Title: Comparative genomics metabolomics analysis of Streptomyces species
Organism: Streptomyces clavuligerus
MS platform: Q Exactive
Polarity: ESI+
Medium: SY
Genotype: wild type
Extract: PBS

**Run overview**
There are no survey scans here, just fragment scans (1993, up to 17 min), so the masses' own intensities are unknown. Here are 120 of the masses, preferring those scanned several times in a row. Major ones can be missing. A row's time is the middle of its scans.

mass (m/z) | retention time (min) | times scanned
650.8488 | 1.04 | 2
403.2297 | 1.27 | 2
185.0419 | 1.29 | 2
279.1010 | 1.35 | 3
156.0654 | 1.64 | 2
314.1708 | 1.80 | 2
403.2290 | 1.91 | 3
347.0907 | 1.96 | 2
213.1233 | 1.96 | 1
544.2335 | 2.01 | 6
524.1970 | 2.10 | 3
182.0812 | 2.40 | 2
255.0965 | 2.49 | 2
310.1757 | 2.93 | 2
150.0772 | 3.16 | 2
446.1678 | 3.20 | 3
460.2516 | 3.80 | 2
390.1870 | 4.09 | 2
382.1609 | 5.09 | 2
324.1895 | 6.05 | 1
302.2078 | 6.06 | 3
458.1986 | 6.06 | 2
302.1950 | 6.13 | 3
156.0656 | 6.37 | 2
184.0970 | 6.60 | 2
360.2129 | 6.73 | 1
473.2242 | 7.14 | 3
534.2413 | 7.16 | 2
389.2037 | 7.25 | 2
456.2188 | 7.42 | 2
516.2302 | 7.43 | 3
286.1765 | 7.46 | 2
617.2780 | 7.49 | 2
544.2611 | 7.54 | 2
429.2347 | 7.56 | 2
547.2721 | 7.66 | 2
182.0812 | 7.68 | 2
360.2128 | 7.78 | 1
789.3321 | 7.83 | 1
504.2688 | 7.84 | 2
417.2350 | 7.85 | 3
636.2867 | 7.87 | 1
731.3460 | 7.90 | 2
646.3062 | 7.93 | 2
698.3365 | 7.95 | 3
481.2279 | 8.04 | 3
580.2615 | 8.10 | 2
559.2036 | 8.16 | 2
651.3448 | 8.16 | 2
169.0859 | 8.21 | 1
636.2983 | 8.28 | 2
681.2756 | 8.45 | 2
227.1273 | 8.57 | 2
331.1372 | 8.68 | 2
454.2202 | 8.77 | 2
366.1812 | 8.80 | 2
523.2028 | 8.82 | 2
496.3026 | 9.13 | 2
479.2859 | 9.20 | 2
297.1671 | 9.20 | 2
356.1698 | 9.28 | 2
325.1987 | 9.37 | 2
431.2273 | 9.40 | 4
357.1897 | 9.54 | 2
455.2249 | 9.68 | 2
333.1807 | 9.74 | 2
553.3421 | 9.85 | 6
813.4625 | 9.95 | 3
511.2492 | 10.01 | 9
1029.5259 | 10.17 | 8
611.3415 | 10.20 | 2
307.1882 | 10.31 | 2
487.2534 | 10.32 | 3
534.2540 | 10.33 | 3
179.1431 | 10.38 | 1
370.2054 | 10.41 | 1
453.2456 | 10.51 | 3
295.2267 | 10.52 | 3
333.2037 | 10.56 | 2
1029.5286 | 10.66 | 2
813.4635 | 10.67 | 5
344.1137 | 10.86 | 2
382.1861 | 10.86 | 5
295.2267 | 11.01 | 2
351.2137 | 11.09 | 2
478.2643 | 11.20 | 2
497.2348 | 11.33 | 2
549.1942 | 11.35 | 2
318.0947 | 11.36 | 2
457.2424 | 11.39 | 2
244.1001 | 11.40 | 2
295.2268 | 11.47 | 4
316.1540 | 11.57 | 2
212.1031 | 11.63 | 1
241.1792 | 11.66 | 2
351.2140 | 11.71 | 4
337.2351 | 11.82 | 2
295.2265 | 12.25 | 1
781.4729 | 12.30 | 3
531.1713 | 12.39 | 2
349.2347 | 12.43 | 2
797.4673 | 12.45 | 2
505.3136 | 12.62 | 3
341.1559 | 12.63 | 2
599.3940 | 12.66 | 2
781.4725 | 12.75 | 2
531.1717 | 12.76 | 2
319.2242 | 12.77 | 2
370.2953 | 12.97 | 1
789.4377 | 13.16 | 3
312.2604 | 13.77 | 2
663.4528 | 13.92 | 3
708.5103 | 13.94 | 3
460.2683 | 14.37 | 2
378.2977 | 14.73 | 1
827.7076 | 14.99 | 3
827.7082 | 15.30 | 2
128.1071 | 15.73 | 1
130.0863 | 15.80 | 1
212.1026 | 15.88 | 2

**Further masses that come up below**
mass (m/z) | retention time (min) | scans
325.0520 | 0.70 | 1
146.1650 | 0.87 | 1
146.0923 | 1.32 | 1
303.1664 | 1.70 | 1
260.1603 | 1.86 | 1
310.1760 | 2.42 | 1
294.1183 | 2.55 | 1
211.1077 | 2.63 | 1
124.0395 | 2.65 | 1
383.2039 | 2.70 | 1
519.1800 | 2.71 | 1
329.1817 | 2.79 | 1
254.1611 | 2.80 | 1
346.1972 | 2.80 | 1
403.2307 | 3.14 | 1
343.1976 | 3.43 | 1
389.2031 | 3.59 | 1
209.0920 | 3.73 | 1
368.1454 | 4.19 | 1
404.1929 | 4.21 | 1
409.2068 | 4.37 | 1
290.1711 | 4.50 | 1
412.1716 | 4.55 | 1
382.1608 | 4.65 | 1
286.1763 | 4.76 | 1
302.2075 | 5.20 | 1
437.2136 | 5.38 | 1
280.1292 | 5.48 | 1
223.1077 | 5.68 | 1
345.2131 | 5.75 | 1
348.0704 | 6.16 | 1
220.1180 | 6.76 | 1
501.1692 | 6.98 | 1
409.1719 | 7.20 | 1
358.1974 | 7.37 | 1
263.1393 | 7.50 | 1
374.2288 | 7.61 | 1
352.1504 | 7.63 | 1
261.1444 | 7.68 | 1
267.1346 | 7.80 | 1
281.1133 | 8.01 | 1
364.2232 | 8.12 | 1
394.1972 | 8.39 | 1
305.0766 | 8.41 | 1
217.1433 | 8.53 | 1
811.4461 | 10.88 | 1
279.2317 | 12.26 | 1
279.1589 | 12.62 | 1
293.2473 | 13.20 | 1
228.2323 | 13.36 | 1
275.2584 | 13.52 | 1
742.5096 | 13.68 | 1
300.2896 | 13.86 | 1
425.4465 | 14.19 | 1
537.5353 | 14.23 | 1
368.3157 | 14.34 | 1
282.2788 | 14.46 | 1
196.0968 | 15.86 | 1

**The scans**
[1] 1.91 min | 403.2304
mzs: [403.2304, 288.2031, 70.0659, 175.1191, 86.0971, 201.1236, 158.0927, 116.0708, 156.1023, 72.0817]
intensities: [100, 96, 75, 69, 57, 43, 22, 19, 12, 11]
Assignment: [M+H]+ of C16H30N6O6; a weak lead is aspartylleucylarginine, CC(C)CC(NC(=O)C(N)CC(=O)O)C(=O)NC(CCCN=C(N)N)C(=O)O or something close to it. Class: Polypeptides.
Ranked candidates for C16H30N6O6 [M+H]+:
0.29 aspartylleucylarginine, CC(C)CC(NC(=O)C(N)CC(=O)O)C(=O)NC(CCCN=C(N)N)C(=O)O
0.10 Asp-Ile-Arg, CCC(C)C(NC(=O)C(N)CC(=O)O)C(=O)NC(CCCN=C(N)N)C(=O)O
0.61 not listed

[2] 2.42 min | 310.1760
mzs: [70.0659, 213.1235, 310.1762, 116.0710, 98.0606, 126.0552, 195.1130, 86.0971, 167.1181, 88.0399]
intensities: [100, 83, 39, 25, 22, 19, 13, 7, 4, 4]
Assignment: [M+H]+ of C15H23N3O4; a weak lead is Pro-Pro-Pro, O=C(O)C1CCCN1C(=O)C1CCCN1C(=O)C1CCCN1 or something close to it.
Ranked candidates for C15H23N3O4 [M+H]+:
0.46 Pro-Pro-Pro, O=C(O)C1CCCN1C(=O)C1CCCN1C(=O)C1CCCN1
0.54 not listed

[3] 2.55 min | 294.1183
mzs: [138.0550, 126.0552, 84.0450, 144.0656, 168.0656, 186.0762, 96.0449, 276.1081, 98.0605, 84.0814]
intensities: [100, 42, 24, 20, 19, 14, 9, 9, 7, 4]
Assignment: Putatively N-Acetylmuramic Acid (C11H19NO8, [M+H]+): C1(CO)OC(O)C(NC(C)=O)C(OC(C)C(=O)O)C1O

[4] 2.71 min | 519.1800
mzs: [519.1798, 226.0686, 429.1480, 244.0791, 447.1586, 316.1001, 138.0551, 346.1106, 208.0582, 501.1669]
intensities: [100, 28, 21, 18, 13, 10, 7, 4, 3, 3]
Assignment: Likely (NAG)(NAM)-None, CC(=O)NC1C(OC2C(CO)OC(O)C(NC(C)=O)C2OC(C)C(=O)O)OC(CO)C(O)C1O (C19H32N2O13, [M+Na]+).
Ranked candidates for C19H32N2O13 [M+Na]+:
0.75 (NAG)(NAM)-None, CC(=O)NC1C(OC2C(CO)OC(O)C(NC(C)=O)C2OC(C)C(=O)O)OC(CO)C(O)C1O
0.10 CC(=O)NC(C=O)C(OC(C)C(=O)O)C(OC1OC(CO)C(O)C(O)C1NC(C)=O)C(O)CO
0.03 beta-MurNAc-(1->4)-GlcpNAc, CC(=O)NC1C(O)OC(CO)C(OC2OC(CO)C(O)C(OC(C)C(=O)O)C2NC(C)=O)C1O
0.12 not listed

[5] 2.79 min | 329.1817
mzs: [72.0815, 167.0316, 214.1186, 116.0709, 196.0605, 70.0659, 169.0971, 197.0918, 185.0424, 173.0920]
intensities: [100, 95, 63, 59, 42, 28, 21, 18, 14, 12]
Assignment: [M+H]+ of C14H24N4O5; a weak lead is Val-Asn-Pro, CC(C)C(N)C(=O)NC(CC(N)=O)C(=O)N1CCCC1C(=O)O or something close to it.

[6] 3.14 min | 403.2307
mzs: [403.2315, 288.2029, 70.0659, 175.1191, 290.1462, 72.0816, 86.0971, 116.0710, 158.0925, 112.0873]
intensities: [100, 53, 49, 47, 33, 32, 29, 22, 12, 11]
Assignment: [M+H]+ of C16H30N6O6; a weak lead is Asp-Ile-Arg, CCC(C)C(NC(=O)C(N)CC(=O)O)C(=O)NC(CCCN=C(N)N)C(=O)O or something close to it.

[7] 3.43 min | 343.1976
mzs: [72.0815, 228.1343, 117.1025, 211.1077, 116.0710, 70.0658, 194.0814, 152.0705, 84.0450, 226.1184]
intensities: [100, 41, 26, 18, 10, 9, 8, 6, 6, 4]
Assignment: [M+H]+ of C15H26N4O5; a weak lead is Val-Gln-Pro, CC(C)C(N)C(=O)NC(CCC(N)=O)C(=O)N1CCCC1C(=O)O or something close to it.

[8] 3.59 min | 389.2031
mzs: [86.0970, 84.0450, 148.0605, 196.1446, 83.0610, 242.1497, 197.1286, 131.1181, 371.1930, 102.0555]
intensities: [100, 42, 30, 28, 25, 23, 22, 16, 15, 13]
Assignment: Losses from the precursor: H2O to 371.1930. [M+H]+ of C16H28N4O7; a weak lead is Leu-Glu-Gln, CC(C)CC(N)C(=O)NC(CCC(=O)O)C(=O)NC(CCC(N)=O)C(=O)O or something close to it.

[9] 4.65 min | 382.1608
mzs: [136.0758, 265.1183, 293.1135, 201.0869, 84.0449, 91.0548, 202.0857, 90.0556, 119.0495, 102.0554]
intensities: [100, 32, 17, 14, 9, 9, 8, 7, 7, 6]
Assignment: [M+H]+ of C17H23N3O7; a weak lead is Tyr-Glu-Ala, CC(NC(=O)C(CCC(=O)O)NC(=O)C(N)Cc1ccc(O)cc1)C(=O)O or something close to it.

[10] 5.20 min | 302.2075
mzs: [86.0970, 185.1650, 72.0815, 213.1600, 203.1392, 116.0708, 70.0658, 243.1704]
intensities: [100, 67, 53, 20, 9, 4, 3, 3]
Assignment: [M+H]+ of C14H27N3O4; a weak lead is Ile-Val-Ala, CCC(C)C(N)C(=O)NC(C(=O)NC(C)C(=O)O)C(C)C or something close to it.
Ranked candidates for C14H27N3O4 [M+H]+:
0.14 Ile-Val-Ala, CCC(C)C(N)C(=O)NC(C(=O)NC(C)C(=O)O)C(C)C
0.04 Val-Ile-Ala, CCC(C)C(NC(=O)C(N)C(C)C)C(=O)NC(C)C(=O)O
0.03 Leu-Val-Ala, CC(C)CC(N)C(=O)NC(C(=O)NC(C)C(=O)O)C(C)C
0.79 not listed

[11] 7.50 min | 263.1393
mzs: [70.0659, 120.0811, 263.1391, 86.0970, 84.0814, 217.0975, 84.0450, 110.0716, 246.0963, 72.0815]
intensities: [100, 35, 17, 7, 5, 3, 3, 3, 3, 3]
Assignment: Likely Prolylyphenylalanine, O=C(O)C(Cc1ccccc1)NC(=O)C1CCCN1 or a close isomer (C14H18N2O3, [M+H]+).

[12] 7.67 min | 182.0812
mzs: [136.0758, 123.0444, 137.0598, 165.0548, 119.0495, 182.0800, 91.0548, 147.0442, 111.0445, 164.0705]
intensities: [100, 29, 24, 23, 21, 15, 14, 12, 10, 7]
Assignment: Tentative: Tyrosine (C9H11NO3, [M+H]+), NC(Cc1ccc(O)cc1)C(=O)O, or a close isomer.

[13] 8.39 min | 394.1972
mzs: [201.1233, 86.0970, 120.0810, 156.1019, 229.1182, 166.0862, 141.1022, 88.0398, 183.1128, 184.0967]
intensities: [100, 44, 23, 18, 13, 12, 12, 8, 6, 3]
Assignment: [M+H]+ of C19H27N3O6; a weak lead is Asp-Ile-Phe, CCC(C)C(NC(=O)C(N)CC(=O)O)C(=O)NC(Cc1ccccc1)C(=O)O or something close to it. Class: Polypeptides.

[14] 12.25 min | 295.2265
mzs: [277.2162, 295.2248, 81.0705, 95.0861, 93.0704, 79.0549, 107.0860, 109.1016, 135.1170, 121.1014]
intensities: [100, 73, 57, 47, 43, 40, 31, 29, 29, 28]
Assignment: Tentative: FA 18:3;O (C18H30O3, [M+H]+). Only the carbons, unsaturation and extra oxygens of the chain are known.

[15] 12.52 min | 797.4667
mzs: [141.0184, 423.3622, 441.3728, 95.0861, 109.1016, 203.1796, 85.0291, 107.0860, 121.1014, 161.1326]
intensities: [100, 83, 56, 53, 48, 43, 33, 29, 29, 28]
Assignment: [M+H]+ of C42H68O14; a weak lead is Soyasaponin III, CC1(C)CC(O)C2(C)CCC3(C)C(=CCC4C5(C)CCC(OC6OC(C(=O)O)C(O)C(O)C6OC6OC(CO)C(O)C(O)C6O)C(C)(CO)C5CCC43C)C2C1 or something close to it.
Ranked candidates for C42H68O14 [M+H]+:
0.29 Soyasaponin III, CC1(C)CC(O)C2(C)CCC3(C)C(=CCC4C5(C)CCC(OC6OC(C(=O)O)C(O)C(O)C6OC6OC(CO)C(O)C(O)C6O)C(C)(CO)C5CCC43C)C2C1
0.71 not listed

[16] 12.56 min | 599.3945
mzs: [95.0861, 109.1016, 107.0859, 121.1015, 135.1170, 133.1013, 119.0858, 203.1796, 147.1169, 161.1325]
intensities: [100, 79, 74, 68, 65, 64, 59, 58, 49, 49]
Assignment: [M+H-2H2O]+ of C36H58O9; a weak lead is soyasapogenol B 3-O-beta-glucuronide, CC1(C)CC(O)C2(C)CCC3(C)C(=CCC4C5(C)CCC(OC6OC(C(=O)O)C(O)C(O)C6O)C(C)(CO)C5CCC43C)C2C1 or something close to it.
Ranked candidates for C36H58O9 [M+H-2H2O]+:
0.24 soyasapogenol B 3-O-beta-glucuronide, CC1(C)CC(O)C2(C)CCC3(C)C(=CCC4C5(C)CCC(OC6OC(C(=O)O)C(O)C(O)C6O)C(C)(CO)C5CCC43C)C2C1
0.76 not listed

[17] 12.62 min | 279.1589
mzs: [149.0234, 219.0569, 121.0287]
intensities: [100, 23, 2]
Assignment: Likely Dibutyl phthalate, CCCCOC(=O)c1ccccc1C(=O)OCCCC or a close isomer (C16H22O4, [M+H]+).

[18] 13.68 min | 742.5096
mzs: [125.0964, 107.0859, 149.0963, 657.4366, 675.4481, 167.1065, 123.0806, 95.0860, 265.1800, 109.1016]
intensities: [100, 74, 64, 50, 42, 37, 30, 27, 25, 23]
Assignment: Tentatively Nigericin, COC1CC(CC2CCC(C)C(C(C)C(=O)O)O2)OC2(OC(C)(C3CCC(C)(C4OC(C5OC(O)(CO)C(C)CC5C)CC4C)O3)CC2C)C1C (C40H68O11, [M+NH4]+).
Ranked candidates for C40H68O11 [M+NH4]+:
0.52 Nigericin, COC1CC(CC2CCC(C)C(C(C)C(=O)O)O2)OC2(OC(C)(C3CCC(C)(C4OC(C5OC(O)(CO)C(C)CC5C)CC4C)O3)CC2C)C1C
0.12 Abierixin, COC1CC(CC(O)CCC(C)C=C(C)C(=O)O)OC2(OC(C)(C3CCC(C)(C4OC(C5OC(O)(CO)C(C)CC5C)CC4C)O3)CC2C)C1C
0.04 CC1CC(C)C(O)(CO)OC1C1CC(C)C(C2(C)CCC(C3(C)CC(C)C4(OC(CC5CCC(C)C(C(C)C(=O)O)O5)CC(CO)C4C)O3)O2)O1
0.32 not listed

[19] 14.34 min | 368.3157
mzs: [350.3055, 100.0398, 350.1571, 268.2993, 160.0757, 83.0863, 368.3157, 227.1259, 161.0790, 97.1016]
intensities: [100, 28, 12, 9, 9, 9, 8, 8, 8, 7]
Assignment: Losses from the precursor: H2O to 350.3055. [M+H]+ of C22H41NO3; a weak lead is 4-[[(Z)-octadec-9-enyl]amino]-4-oxobutanoic acid, CCCCCCCCC=CCCCCCCCCNC(=O)CCC(=O)O or something close to it.

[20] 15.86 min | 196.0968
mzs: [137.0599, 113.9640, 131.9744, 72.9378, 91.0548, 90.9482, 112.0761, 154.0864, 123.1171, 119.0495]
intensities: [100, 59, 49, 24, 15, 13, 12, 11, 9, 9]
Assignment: Losses from the precursor: C2H2O to 154.0864. Tentatively N-Acetyldopamine, CC(=O)NCCc1ccc(O)c(O)c1 (C10H13NO3, [M+H]+).

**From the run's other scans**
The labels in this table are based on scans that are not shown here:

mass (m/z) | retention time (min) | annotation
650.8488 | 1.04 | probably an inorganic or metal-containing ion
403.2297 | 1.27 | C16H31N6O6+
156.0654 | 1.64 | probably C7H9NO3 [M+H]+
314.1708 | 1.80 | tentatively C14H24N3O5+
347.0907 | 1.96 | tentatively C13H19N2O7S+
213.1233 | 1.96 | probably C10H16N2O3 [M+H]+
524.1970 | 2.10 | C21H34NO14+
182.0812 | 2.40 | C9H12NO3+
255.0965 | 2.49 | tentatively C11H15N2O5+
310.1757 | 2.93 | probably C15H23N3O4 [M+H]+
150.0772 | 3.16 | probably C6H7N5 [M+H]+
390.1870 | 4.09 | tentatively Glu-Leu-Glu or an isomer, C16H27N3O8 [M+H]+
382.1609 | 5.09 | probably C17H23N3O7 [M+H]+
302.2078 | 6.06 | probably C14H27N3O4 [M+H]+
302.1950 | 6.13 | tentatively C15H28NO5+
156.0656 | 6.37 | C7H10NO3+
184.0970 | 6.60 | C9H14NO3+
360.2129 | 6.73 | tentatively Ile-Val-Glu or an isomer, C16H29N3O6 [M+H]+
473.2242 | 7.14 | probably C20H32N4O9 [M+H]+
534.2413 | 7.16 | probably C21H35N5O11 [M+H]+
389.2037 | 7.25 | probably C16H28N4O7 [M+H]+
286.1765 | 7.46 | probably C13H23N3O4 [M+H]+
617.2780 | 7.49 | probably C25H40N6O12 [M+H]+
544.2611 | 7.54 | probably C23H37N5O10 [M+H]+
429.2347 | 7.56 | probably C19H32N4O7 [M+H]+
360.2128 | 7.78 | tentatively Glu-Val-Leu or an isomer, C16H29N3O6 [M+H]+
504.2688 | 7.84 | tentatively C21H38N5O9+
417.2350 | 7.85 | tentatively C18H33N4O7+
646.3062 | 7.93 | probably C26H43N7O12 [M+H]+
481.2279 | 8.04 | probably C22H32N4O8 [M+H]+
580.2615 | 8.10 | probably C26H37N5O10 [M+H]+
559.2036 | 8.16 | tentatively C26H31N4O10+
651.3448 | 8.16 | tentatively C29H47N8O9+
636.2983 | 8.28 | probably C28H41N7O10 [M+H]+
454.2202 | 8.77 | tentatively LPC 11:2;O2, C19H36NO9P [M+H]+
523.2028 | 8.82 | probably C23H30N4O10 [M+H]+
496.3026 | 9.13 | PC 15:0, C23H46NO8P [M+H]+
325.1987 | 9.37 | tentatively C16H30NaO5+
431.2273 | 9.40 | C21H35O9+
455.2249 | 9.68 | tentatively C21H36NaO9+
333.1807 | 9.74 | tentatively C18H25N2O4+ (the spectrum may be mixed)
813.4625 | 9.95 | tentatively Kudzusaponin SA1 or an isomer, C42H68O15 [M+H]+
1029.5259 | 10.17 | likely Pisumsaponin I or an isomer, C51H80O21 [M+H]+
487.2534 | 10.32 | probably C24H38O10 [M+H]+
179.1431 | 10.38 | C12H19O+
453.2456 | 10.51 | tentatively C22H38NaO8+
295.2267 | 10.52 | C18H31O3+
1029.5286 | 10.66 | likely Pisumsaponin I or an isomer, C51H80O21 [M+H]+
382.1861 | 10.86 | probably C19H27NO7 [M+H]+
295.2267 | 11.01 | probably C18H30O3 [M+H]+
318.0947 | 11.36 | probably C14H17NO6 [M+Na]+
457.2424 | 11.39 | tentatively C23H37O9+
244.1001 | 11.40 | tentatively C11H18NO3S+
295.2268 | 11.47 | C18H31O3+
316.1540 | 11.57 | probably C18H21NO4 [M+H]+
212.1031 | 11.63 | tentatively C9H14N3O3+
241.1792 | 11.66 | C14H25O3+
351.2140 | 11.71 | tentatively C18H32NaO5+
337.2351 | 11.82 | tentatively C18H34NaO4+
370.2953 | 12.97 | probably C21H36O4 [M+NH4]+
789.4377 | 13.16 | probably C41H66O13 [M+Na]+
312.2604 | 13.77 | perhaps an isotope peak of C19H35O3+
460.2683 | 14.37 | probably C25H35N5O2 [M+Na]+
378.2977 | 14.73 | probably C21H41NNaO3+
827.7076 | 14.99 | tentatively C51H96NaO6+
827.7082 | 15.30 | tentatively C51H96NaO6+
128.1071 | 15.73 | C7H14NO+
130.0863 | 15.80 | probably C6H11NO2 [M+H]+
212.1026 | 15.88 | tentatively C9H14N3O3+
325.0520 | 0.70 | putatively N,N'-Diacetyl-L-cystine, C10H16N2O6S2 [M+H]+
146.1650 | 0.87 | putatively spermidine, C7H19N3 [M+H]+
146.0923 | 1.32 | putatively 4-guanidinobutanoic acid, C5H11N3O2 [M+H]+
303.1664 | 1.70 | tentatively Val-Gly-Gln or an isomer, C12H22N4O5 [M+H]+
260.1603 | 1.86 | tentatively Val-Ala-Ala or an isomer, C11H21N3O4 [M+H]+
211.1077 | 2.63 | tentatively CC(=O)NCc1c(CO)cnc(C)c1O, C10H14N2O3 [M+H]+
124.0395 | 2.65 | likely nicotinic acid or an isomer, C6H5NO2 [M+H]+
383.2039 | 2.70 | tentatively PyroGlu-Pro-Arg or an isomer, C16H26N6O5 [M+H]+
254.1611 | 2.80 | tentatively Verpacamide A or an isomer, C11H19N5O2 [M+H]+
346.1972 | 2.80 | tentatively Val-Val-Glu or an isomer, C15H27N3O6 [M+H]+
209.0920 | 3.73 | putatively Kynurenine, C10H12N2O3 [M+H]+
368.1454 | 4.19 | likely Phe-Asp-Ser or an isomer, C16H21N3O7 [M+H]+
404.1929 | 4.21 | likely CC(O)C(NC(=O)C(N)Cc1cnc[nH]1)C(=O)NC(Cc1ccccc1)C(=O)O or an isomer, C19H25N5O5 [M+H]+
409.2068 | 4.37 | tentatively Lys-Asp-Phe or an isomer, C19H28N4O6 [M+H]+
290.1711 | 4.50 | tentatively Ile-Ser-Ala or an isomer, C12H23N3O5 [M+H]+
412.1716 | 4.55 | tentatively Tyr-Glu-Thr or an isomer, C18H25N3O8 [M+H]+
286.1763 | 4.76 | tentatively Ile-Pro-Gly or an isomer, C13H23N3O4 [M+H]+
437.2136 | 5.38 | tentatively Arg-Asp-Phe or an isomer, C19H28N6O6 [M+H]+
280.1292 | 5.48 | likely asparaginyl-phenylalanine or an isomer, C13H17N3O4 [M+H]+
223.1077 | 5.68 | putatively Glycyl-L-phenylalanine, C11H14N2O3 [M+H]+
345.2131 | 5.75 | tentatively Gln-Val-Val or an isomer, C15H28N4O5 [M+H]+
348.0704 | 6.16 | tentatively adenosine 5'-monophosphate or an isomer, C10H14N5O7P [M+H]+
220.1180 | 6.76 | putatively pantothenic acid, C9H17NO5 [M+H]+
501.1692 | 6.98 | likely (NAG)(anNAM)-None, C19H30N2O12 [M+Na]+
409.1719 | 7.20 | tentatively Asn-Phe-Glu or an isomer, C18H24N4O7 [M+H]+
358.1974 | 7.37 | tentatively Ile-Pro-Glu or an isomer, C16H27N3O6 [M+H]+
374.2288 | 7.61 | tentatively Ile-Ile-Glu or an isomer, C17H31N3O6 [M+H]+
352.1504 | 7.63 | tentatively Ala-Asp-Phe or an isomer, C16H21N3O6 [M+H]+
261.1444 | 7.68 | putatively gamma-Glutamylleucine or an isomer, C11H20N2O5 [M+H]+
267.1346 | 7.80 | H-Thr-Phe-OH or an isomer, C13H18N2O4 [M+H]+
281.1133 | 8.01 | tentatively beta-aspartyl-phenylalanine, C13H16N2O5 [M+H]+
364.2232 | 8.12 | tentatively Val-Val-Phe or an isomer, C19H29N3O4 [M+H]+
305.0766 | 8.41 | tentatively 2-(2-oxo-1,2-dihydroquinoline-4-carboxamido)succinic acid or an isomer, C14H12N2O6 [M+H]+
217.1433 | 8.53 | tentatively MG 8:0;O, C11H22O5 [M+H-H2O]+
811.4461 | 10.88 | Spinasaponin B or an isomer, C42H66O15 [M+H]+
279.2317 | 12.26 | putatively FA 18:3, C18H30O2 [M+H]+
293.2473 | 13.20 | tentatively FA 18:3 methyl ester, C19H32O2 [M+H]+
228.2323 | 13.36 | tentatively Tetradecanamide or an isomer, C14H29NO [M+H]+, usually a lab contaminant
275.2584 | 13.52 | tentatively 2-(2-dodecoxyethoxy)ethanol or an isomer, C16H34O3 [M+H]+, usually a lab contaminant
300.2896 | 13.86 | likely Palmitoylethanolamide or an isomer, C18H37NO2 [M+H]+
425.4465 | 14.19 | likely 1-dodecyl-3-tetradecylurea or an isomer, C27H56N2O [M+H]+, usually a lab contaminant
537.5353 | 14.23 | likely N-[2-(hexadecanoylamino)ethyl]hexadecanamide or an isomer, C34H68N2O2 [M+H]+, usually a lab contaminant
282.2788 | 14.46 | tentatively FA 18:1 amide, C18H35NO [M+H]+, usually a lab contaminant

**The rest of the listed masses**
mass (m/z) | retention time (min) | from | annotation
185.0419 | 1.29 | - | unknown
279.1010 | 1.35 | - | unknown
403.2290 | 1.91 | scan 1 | tentatively aspartylleucylarginine or an isomer, C16H30N6O6 [M+H]+
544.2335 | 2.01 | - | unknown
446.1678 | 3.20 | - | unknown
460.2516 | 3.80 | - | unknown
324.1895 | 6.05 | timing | probably [M+Na]+ of the molecule that gives 302.2078 (C14H27N3O4)
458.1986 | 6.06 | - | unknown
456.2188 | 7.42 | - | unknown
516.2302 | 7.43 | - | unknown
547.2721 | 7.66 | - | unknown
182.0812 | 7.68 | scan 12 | tentatively Tyrosine or an isomer, C9H11NO3 [M+H]+
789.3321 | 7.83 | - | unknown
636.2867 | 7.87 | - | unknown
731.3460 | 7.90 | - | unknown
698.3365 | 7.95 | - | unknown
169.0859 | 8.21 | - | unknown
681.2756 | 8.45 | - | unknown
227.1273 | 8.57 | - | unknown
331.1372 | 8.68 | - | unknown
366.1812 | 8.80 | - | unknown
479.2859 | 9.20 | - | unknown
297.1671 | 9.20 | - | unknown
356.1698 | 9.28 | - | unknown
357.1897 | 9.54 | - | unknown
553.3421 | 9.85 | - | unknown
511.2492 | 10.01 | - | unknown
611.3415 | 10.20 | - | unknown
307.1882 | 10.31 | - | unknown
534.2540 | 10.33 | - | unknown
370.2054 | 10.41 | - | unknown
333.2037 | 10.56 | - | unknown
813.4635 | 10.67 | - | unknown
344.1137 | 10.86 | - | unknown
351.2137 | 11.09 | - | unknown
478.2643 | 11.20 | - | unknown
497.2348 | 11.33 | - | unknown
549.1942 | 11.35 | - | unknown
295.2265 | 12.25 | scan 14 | tentatively FA 18:3;O or an isomer, C18H30O3 [M+H]+
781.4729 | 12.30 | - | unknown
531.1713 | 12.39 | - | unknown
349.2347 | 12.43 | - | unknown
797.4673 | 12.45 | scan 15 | tentatively Soyasaponin III or an isomer, C42H68O14 [M+H]+
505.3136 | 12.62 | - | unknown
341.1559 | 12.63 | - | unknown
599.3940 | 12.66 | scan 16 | tentatively soyasapogenol B 3-O-beta-glucuronide or an isomer, C36H58O9 [M+H-2H2O]+
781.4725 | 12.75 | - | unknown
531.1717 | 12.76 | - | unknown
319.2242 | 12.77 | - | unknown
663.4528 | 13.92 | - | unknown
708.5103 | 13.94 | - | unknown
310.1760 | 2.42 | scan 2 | tentatively Pro-Pro-Pro or an isomer, C15H23N3O4 [M+H]+
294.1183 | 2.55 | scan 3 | putatively N-Acetylmuramic Acid, C11H19NO8 [M+H]+
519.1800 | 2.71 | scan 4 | likely (NAG)(NAM)-None, C19H32N2O13 [M+Na]+
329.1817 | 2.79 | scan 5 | tentatively Val-Asn-Pro or an isomer, C14H24N4O5 [M+H]+
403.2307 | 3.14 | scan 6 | tentatively Asp-Ile-Arg or an isomer, C16H30N6O6 [M+H]+
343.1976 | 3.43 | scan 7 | tentatively Val-Gln-Pro or an isomer, C15H26N4O5 [M+H]+
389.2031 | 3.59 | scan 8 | tentatively Leu-Glu-Gln or an isomer, C16H28N4O7 [M+H]+
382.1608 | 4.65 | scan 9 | tentatively Tyr-Glu-Ala or an isomer, C17H23N3O7 [M+H]+
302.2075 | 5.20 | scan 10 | tentatively Ile-Val-Ala or an isomer, C14H27N3O4 [M+H]+
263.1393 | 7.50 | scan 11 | likely Prolylyphenylalanine or an isomer, C14H18N2O3 [M+H]+
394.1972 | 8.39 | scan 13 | tentatively Asp-Ile-Phe or an isomer, C19H27N3O6 [M+H]+
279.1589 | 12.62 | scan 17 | likely Dibutyl phthalate or an isomer, C16H22O4 [M+H]+, usually a lab contaminant
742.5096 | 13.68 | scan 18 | tentatively Nigericin, C40H68O11 [M+NH4]+
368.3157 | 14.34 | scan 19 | tentatively 4-[[(Z)-octadec-9-enyl]amino]-4-oxobutanoic acid or an isomer, C22H41NO3 [M+H]+
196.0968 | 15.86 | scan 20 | tentatively N-Acetyldopamine, C10H13NO3 [M+H]+

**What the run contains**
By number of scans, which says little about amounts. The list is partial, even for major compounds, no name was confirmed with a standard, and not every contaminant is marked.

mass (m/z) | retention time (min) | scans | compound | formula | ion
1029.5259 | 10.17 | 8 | likely Pisumsaponin I or an isomer | C51H80O21 | [M+H]+
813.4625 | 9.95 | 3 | tentatively Kudzusaponin SA1 or an isomer | C42H68O15 | [M+H]+
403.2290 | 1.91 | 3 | tentatively aspartylleucylarginine or an isomer | C16H30N6O6 | [M+H]+
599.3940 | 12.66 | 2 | tentatively soyasapogenol B 3-O-beta-glucuronide or an isomer | C36H58O9 | [M+H-2H2O]+
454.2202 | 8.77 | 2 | tentatively LPC 11:2;O2 | C19H36NO9P | [M+H]+
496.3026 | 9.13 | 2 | PC 15:0 | C23H46NO8P | [M+H]+
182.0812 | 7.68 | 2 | tentatively Tyrosine or an isomer | C9H11NO3 | [M+H]+
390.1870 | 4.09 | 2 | tentatively Glu-Leu-Glu or an isomer | C16H27N3O8 | [M+H]+
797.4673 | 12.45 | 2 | tentatively Soyasaponin III or an isomer | C42H68O14 | [M+H]+
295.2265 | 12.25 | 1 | tentatively FA 18:3;O or an isomer | C18H30O3 | [M+H]+
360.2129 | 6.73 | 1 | tentatively Ile-Val-Glu or an isomer | C16H29N3O6 | [M+H]+
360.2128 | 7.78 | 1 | tentatively Glu-Val-Leu or an isomer | C16H29N3O6 | [M+H]+
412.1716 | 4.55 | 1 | tentatively Tyr-Glu-Thr or an isomer | C18H25N3O8 | [M+H]+
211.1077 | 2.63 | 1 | tentatively CC(=O)NCc1c(CO)cnc(C)c1O | C10H14N2O3 | [M+H]+
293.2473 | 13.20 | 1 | tentatively FA 18:3 methyl ester | C19H32O2 | [M+H]+
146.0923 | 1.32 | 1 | putatively 4-guanidinobutanoic acid | C5H11N3O2 | [M+H]+
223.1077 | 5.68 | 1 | putatively Glycyl-L-phenylalanine | C11H14N2O3 | [M+H]+
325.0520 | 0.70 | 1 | putatively N,N'-Diacetyl-L-cystine | C10H16N2O6S2 | [M+H]+
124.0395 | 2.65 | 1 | likely nicotinic acid or an isomer | C6H5NO2 | [M+H]+
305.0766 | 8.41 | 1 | tentatively 2-(2-oxo-1,2-dihydroquinoline-4-carboxamido)succinic acid or an isomer | C14H12N2O6 | [M+H]+
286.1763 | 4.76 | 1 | tentatively Ile-Pro-Gly or an isomer | C13H23N3O4 | [M+H]+
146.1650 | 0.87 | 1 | putatively spermidine | C7H19N3 | [M+H]+
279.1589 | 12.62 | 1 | likely Dibutyl phthalate or an isomer, usually a lab contaminant | C16H22O4 | [M+H]+
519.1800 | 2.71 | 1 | likely (NAG)(NAM)-None | C19H32N2O13 | [M+Na]+
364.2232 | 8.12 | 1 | tentatively Val-Val-Phe or an isomer | C19H29N3O4 | [M+H]+
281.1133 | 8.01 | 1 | tentatively beta-aspartyl-phenylalanine | C13H16N2O5 | [M+H]+
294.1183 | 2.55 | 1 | putatively N-Acetylmuramic Acid | C11H19NO8 | [M+H]+
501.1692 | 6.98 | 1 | likely (NAG)(anNAM)-None | C19H30N2O12 | [M+Na]+
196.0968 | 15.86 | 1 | tentatively N-Acetyldopamine | C10H13NO3 | [M+H]+
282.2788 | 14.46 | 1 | tentatively FA 18:1 amide, usually a lab contaminant | C18H35NO | [M+H]+
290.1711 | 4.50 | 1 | tentatively Ile-Ser-Ala or an isomer | C12H23N3O5 | [M+H]+
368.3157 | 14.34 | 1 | tentatively 4-[[(Z)-octadec-9-enyl]amino]-4-oxobutanoic acid or an isomer | C22H41NO3 | [M+H]+
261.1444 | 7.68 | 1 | putatively gamma-Glutamylleucine or an isomer | C11H20N2O5 | [M+H]+
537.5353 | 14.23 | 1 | likely N-[2-(hexadecanoylamino)ethyl]hexadecanamide or an isomer, usually a lab contaminant | C34H68N2O2 | [M+H]+
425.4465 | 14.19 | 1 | likely 1-dodecyl-3-tetradecylurea or an isomer, usually a lab contaminant | C27H56N2O | [M+H]+
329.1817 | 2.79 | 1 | tentatively Val-Asn-Pro or an isomer | C14H24N4O5 | [M+H]+
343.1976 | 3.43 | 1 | tentatively Val-Gln-Pro or an isomer | C15H26N4O5 | [M+H]+
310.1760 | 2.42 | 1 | tentatively Pro-Pro-Pro or an isomer | C15H23N3O4 | [M+H]+
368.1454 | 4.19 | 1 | likely Phe-Asp-Ser or an isomer | C16H21N3O7 | [M+H]+
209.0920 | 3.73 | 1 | putatively Kynurenine | C10H12N2O3 | [M+H]+
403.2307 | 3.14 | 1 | tentatively Asp-Ile-Arg or an isomer | C16H30N6O6 | [M+H]+
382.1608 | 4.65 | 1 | tentatively Tyr-Glu-Ala or an isomer | C17H23N3O7 | [M+H]+
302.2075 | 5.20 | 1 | tentatively Ile-Val-Ala or an isomer | C14H27N3O4 | [M+H]+
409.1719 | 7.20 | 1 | tentatively Asn-Phe-Glu or an isomer | C18H24N4O7 | [M+H]+
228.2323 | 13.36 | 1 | tentatively Tetradecanamide or an isomer, usually a lab contaminant | C14H29NO | [M+H]+
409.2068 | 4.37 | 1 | tentatively Lys-Asp-Phe or an isomer | C19H28N4O6 | [M+H]+
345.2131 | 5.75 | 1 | tentatively Gln-Val-Val or an isomer | C15H28N4O5 | [M+H]+
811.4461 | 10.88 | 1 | Spinasaponin B or an isomer | C42H66O15 | [M+H]+
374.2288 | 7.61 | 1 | tentatively Ile-Ile-Glu or an isomer | C17H31N3O6 | [M+H]+
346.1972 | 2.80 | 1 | tentatively Val-Val-Glu or an isomer | C15H27N3O6 | [M+H]+
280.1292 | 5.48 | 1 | likely asparaginyl-phenylalanine or an isomer | C13H17N3O4 | [M+H]+
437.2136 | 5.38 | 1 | tentatively Arg-Asp-Phe or an isomer | C19H28N6O6 | [M+H]+
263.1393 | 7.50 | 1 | likely Prolylyphenylalanine or an isomer | C14H18N2O3 | [M+H]+
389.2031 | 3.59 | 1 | tentatively Leu-Glu-Gln or an isomer | C16H28N4O7 | [M+H]+
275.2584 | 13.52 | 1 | tentatively 2-(2-dodecoxyethoxy)ethanol or an isomer, usually a lab contaminant | C16H34O3 | [M+H]+
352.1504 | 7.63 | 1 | tentatively Ala-Asp-Phe or an isomer | C16H21N3O6 | [M+H]+
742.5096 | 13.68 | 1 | tentatively Nigericin | C40H68O11 | [M+NH4]+
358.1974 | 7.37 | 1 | tentatively Ile-Pro-Glu or an isomer | C16H27N3O6 | [M+H]+
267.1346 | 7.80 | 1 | H-Thr-Phe-OH or an isomer | C13H18N2O4 | [M+H]+
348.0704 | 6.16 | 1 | tentatively adenosine 5'-monophosphate or an isomer | C10H14N5O7P | [M+H]+
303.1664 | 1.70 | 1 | tentatively Val-Gly-Gln or an isomer | C12H22N4O5 | [M+H]+
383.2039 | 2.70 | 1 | tentatively PyroGlu-Pro-Arg or an isomer | C16H26N6O5 | [M+H]+
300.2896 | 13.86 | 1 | likely Palmitoylethanolamide or an isomer | C18H37NO2 | [M+H]+
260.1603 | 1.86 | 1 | tentatively Val-Ala-Ala or an isomer | C11H21N3O4 | [M+H]+
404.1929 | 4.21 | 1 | likely CC(O)C(NC(=O)C(N)Cc1cnc[nH]1)C(=O)NC(Cc1ccccc1)C(=O)O or an isomer | C19H25N5O5 | [M+H]+
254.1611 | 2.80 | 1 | tentatively Verpacamide A or an isomer | C11H19N5O2 | [M+H]+
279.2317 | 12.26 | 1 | putatively FA 18:3 | C18H30O2 | [M+H]+
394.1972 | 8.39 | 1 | tentatively Asp-Ile-Phe or an isomer | C19H27N3O6 | [M+H]+
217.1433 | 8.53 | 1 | tentatively MG 8:0;O | C11H22O5 | [M+H-H2O]+
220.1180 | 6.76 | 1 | putatively pantothenic acid | C9H17NO5 | [M+H]+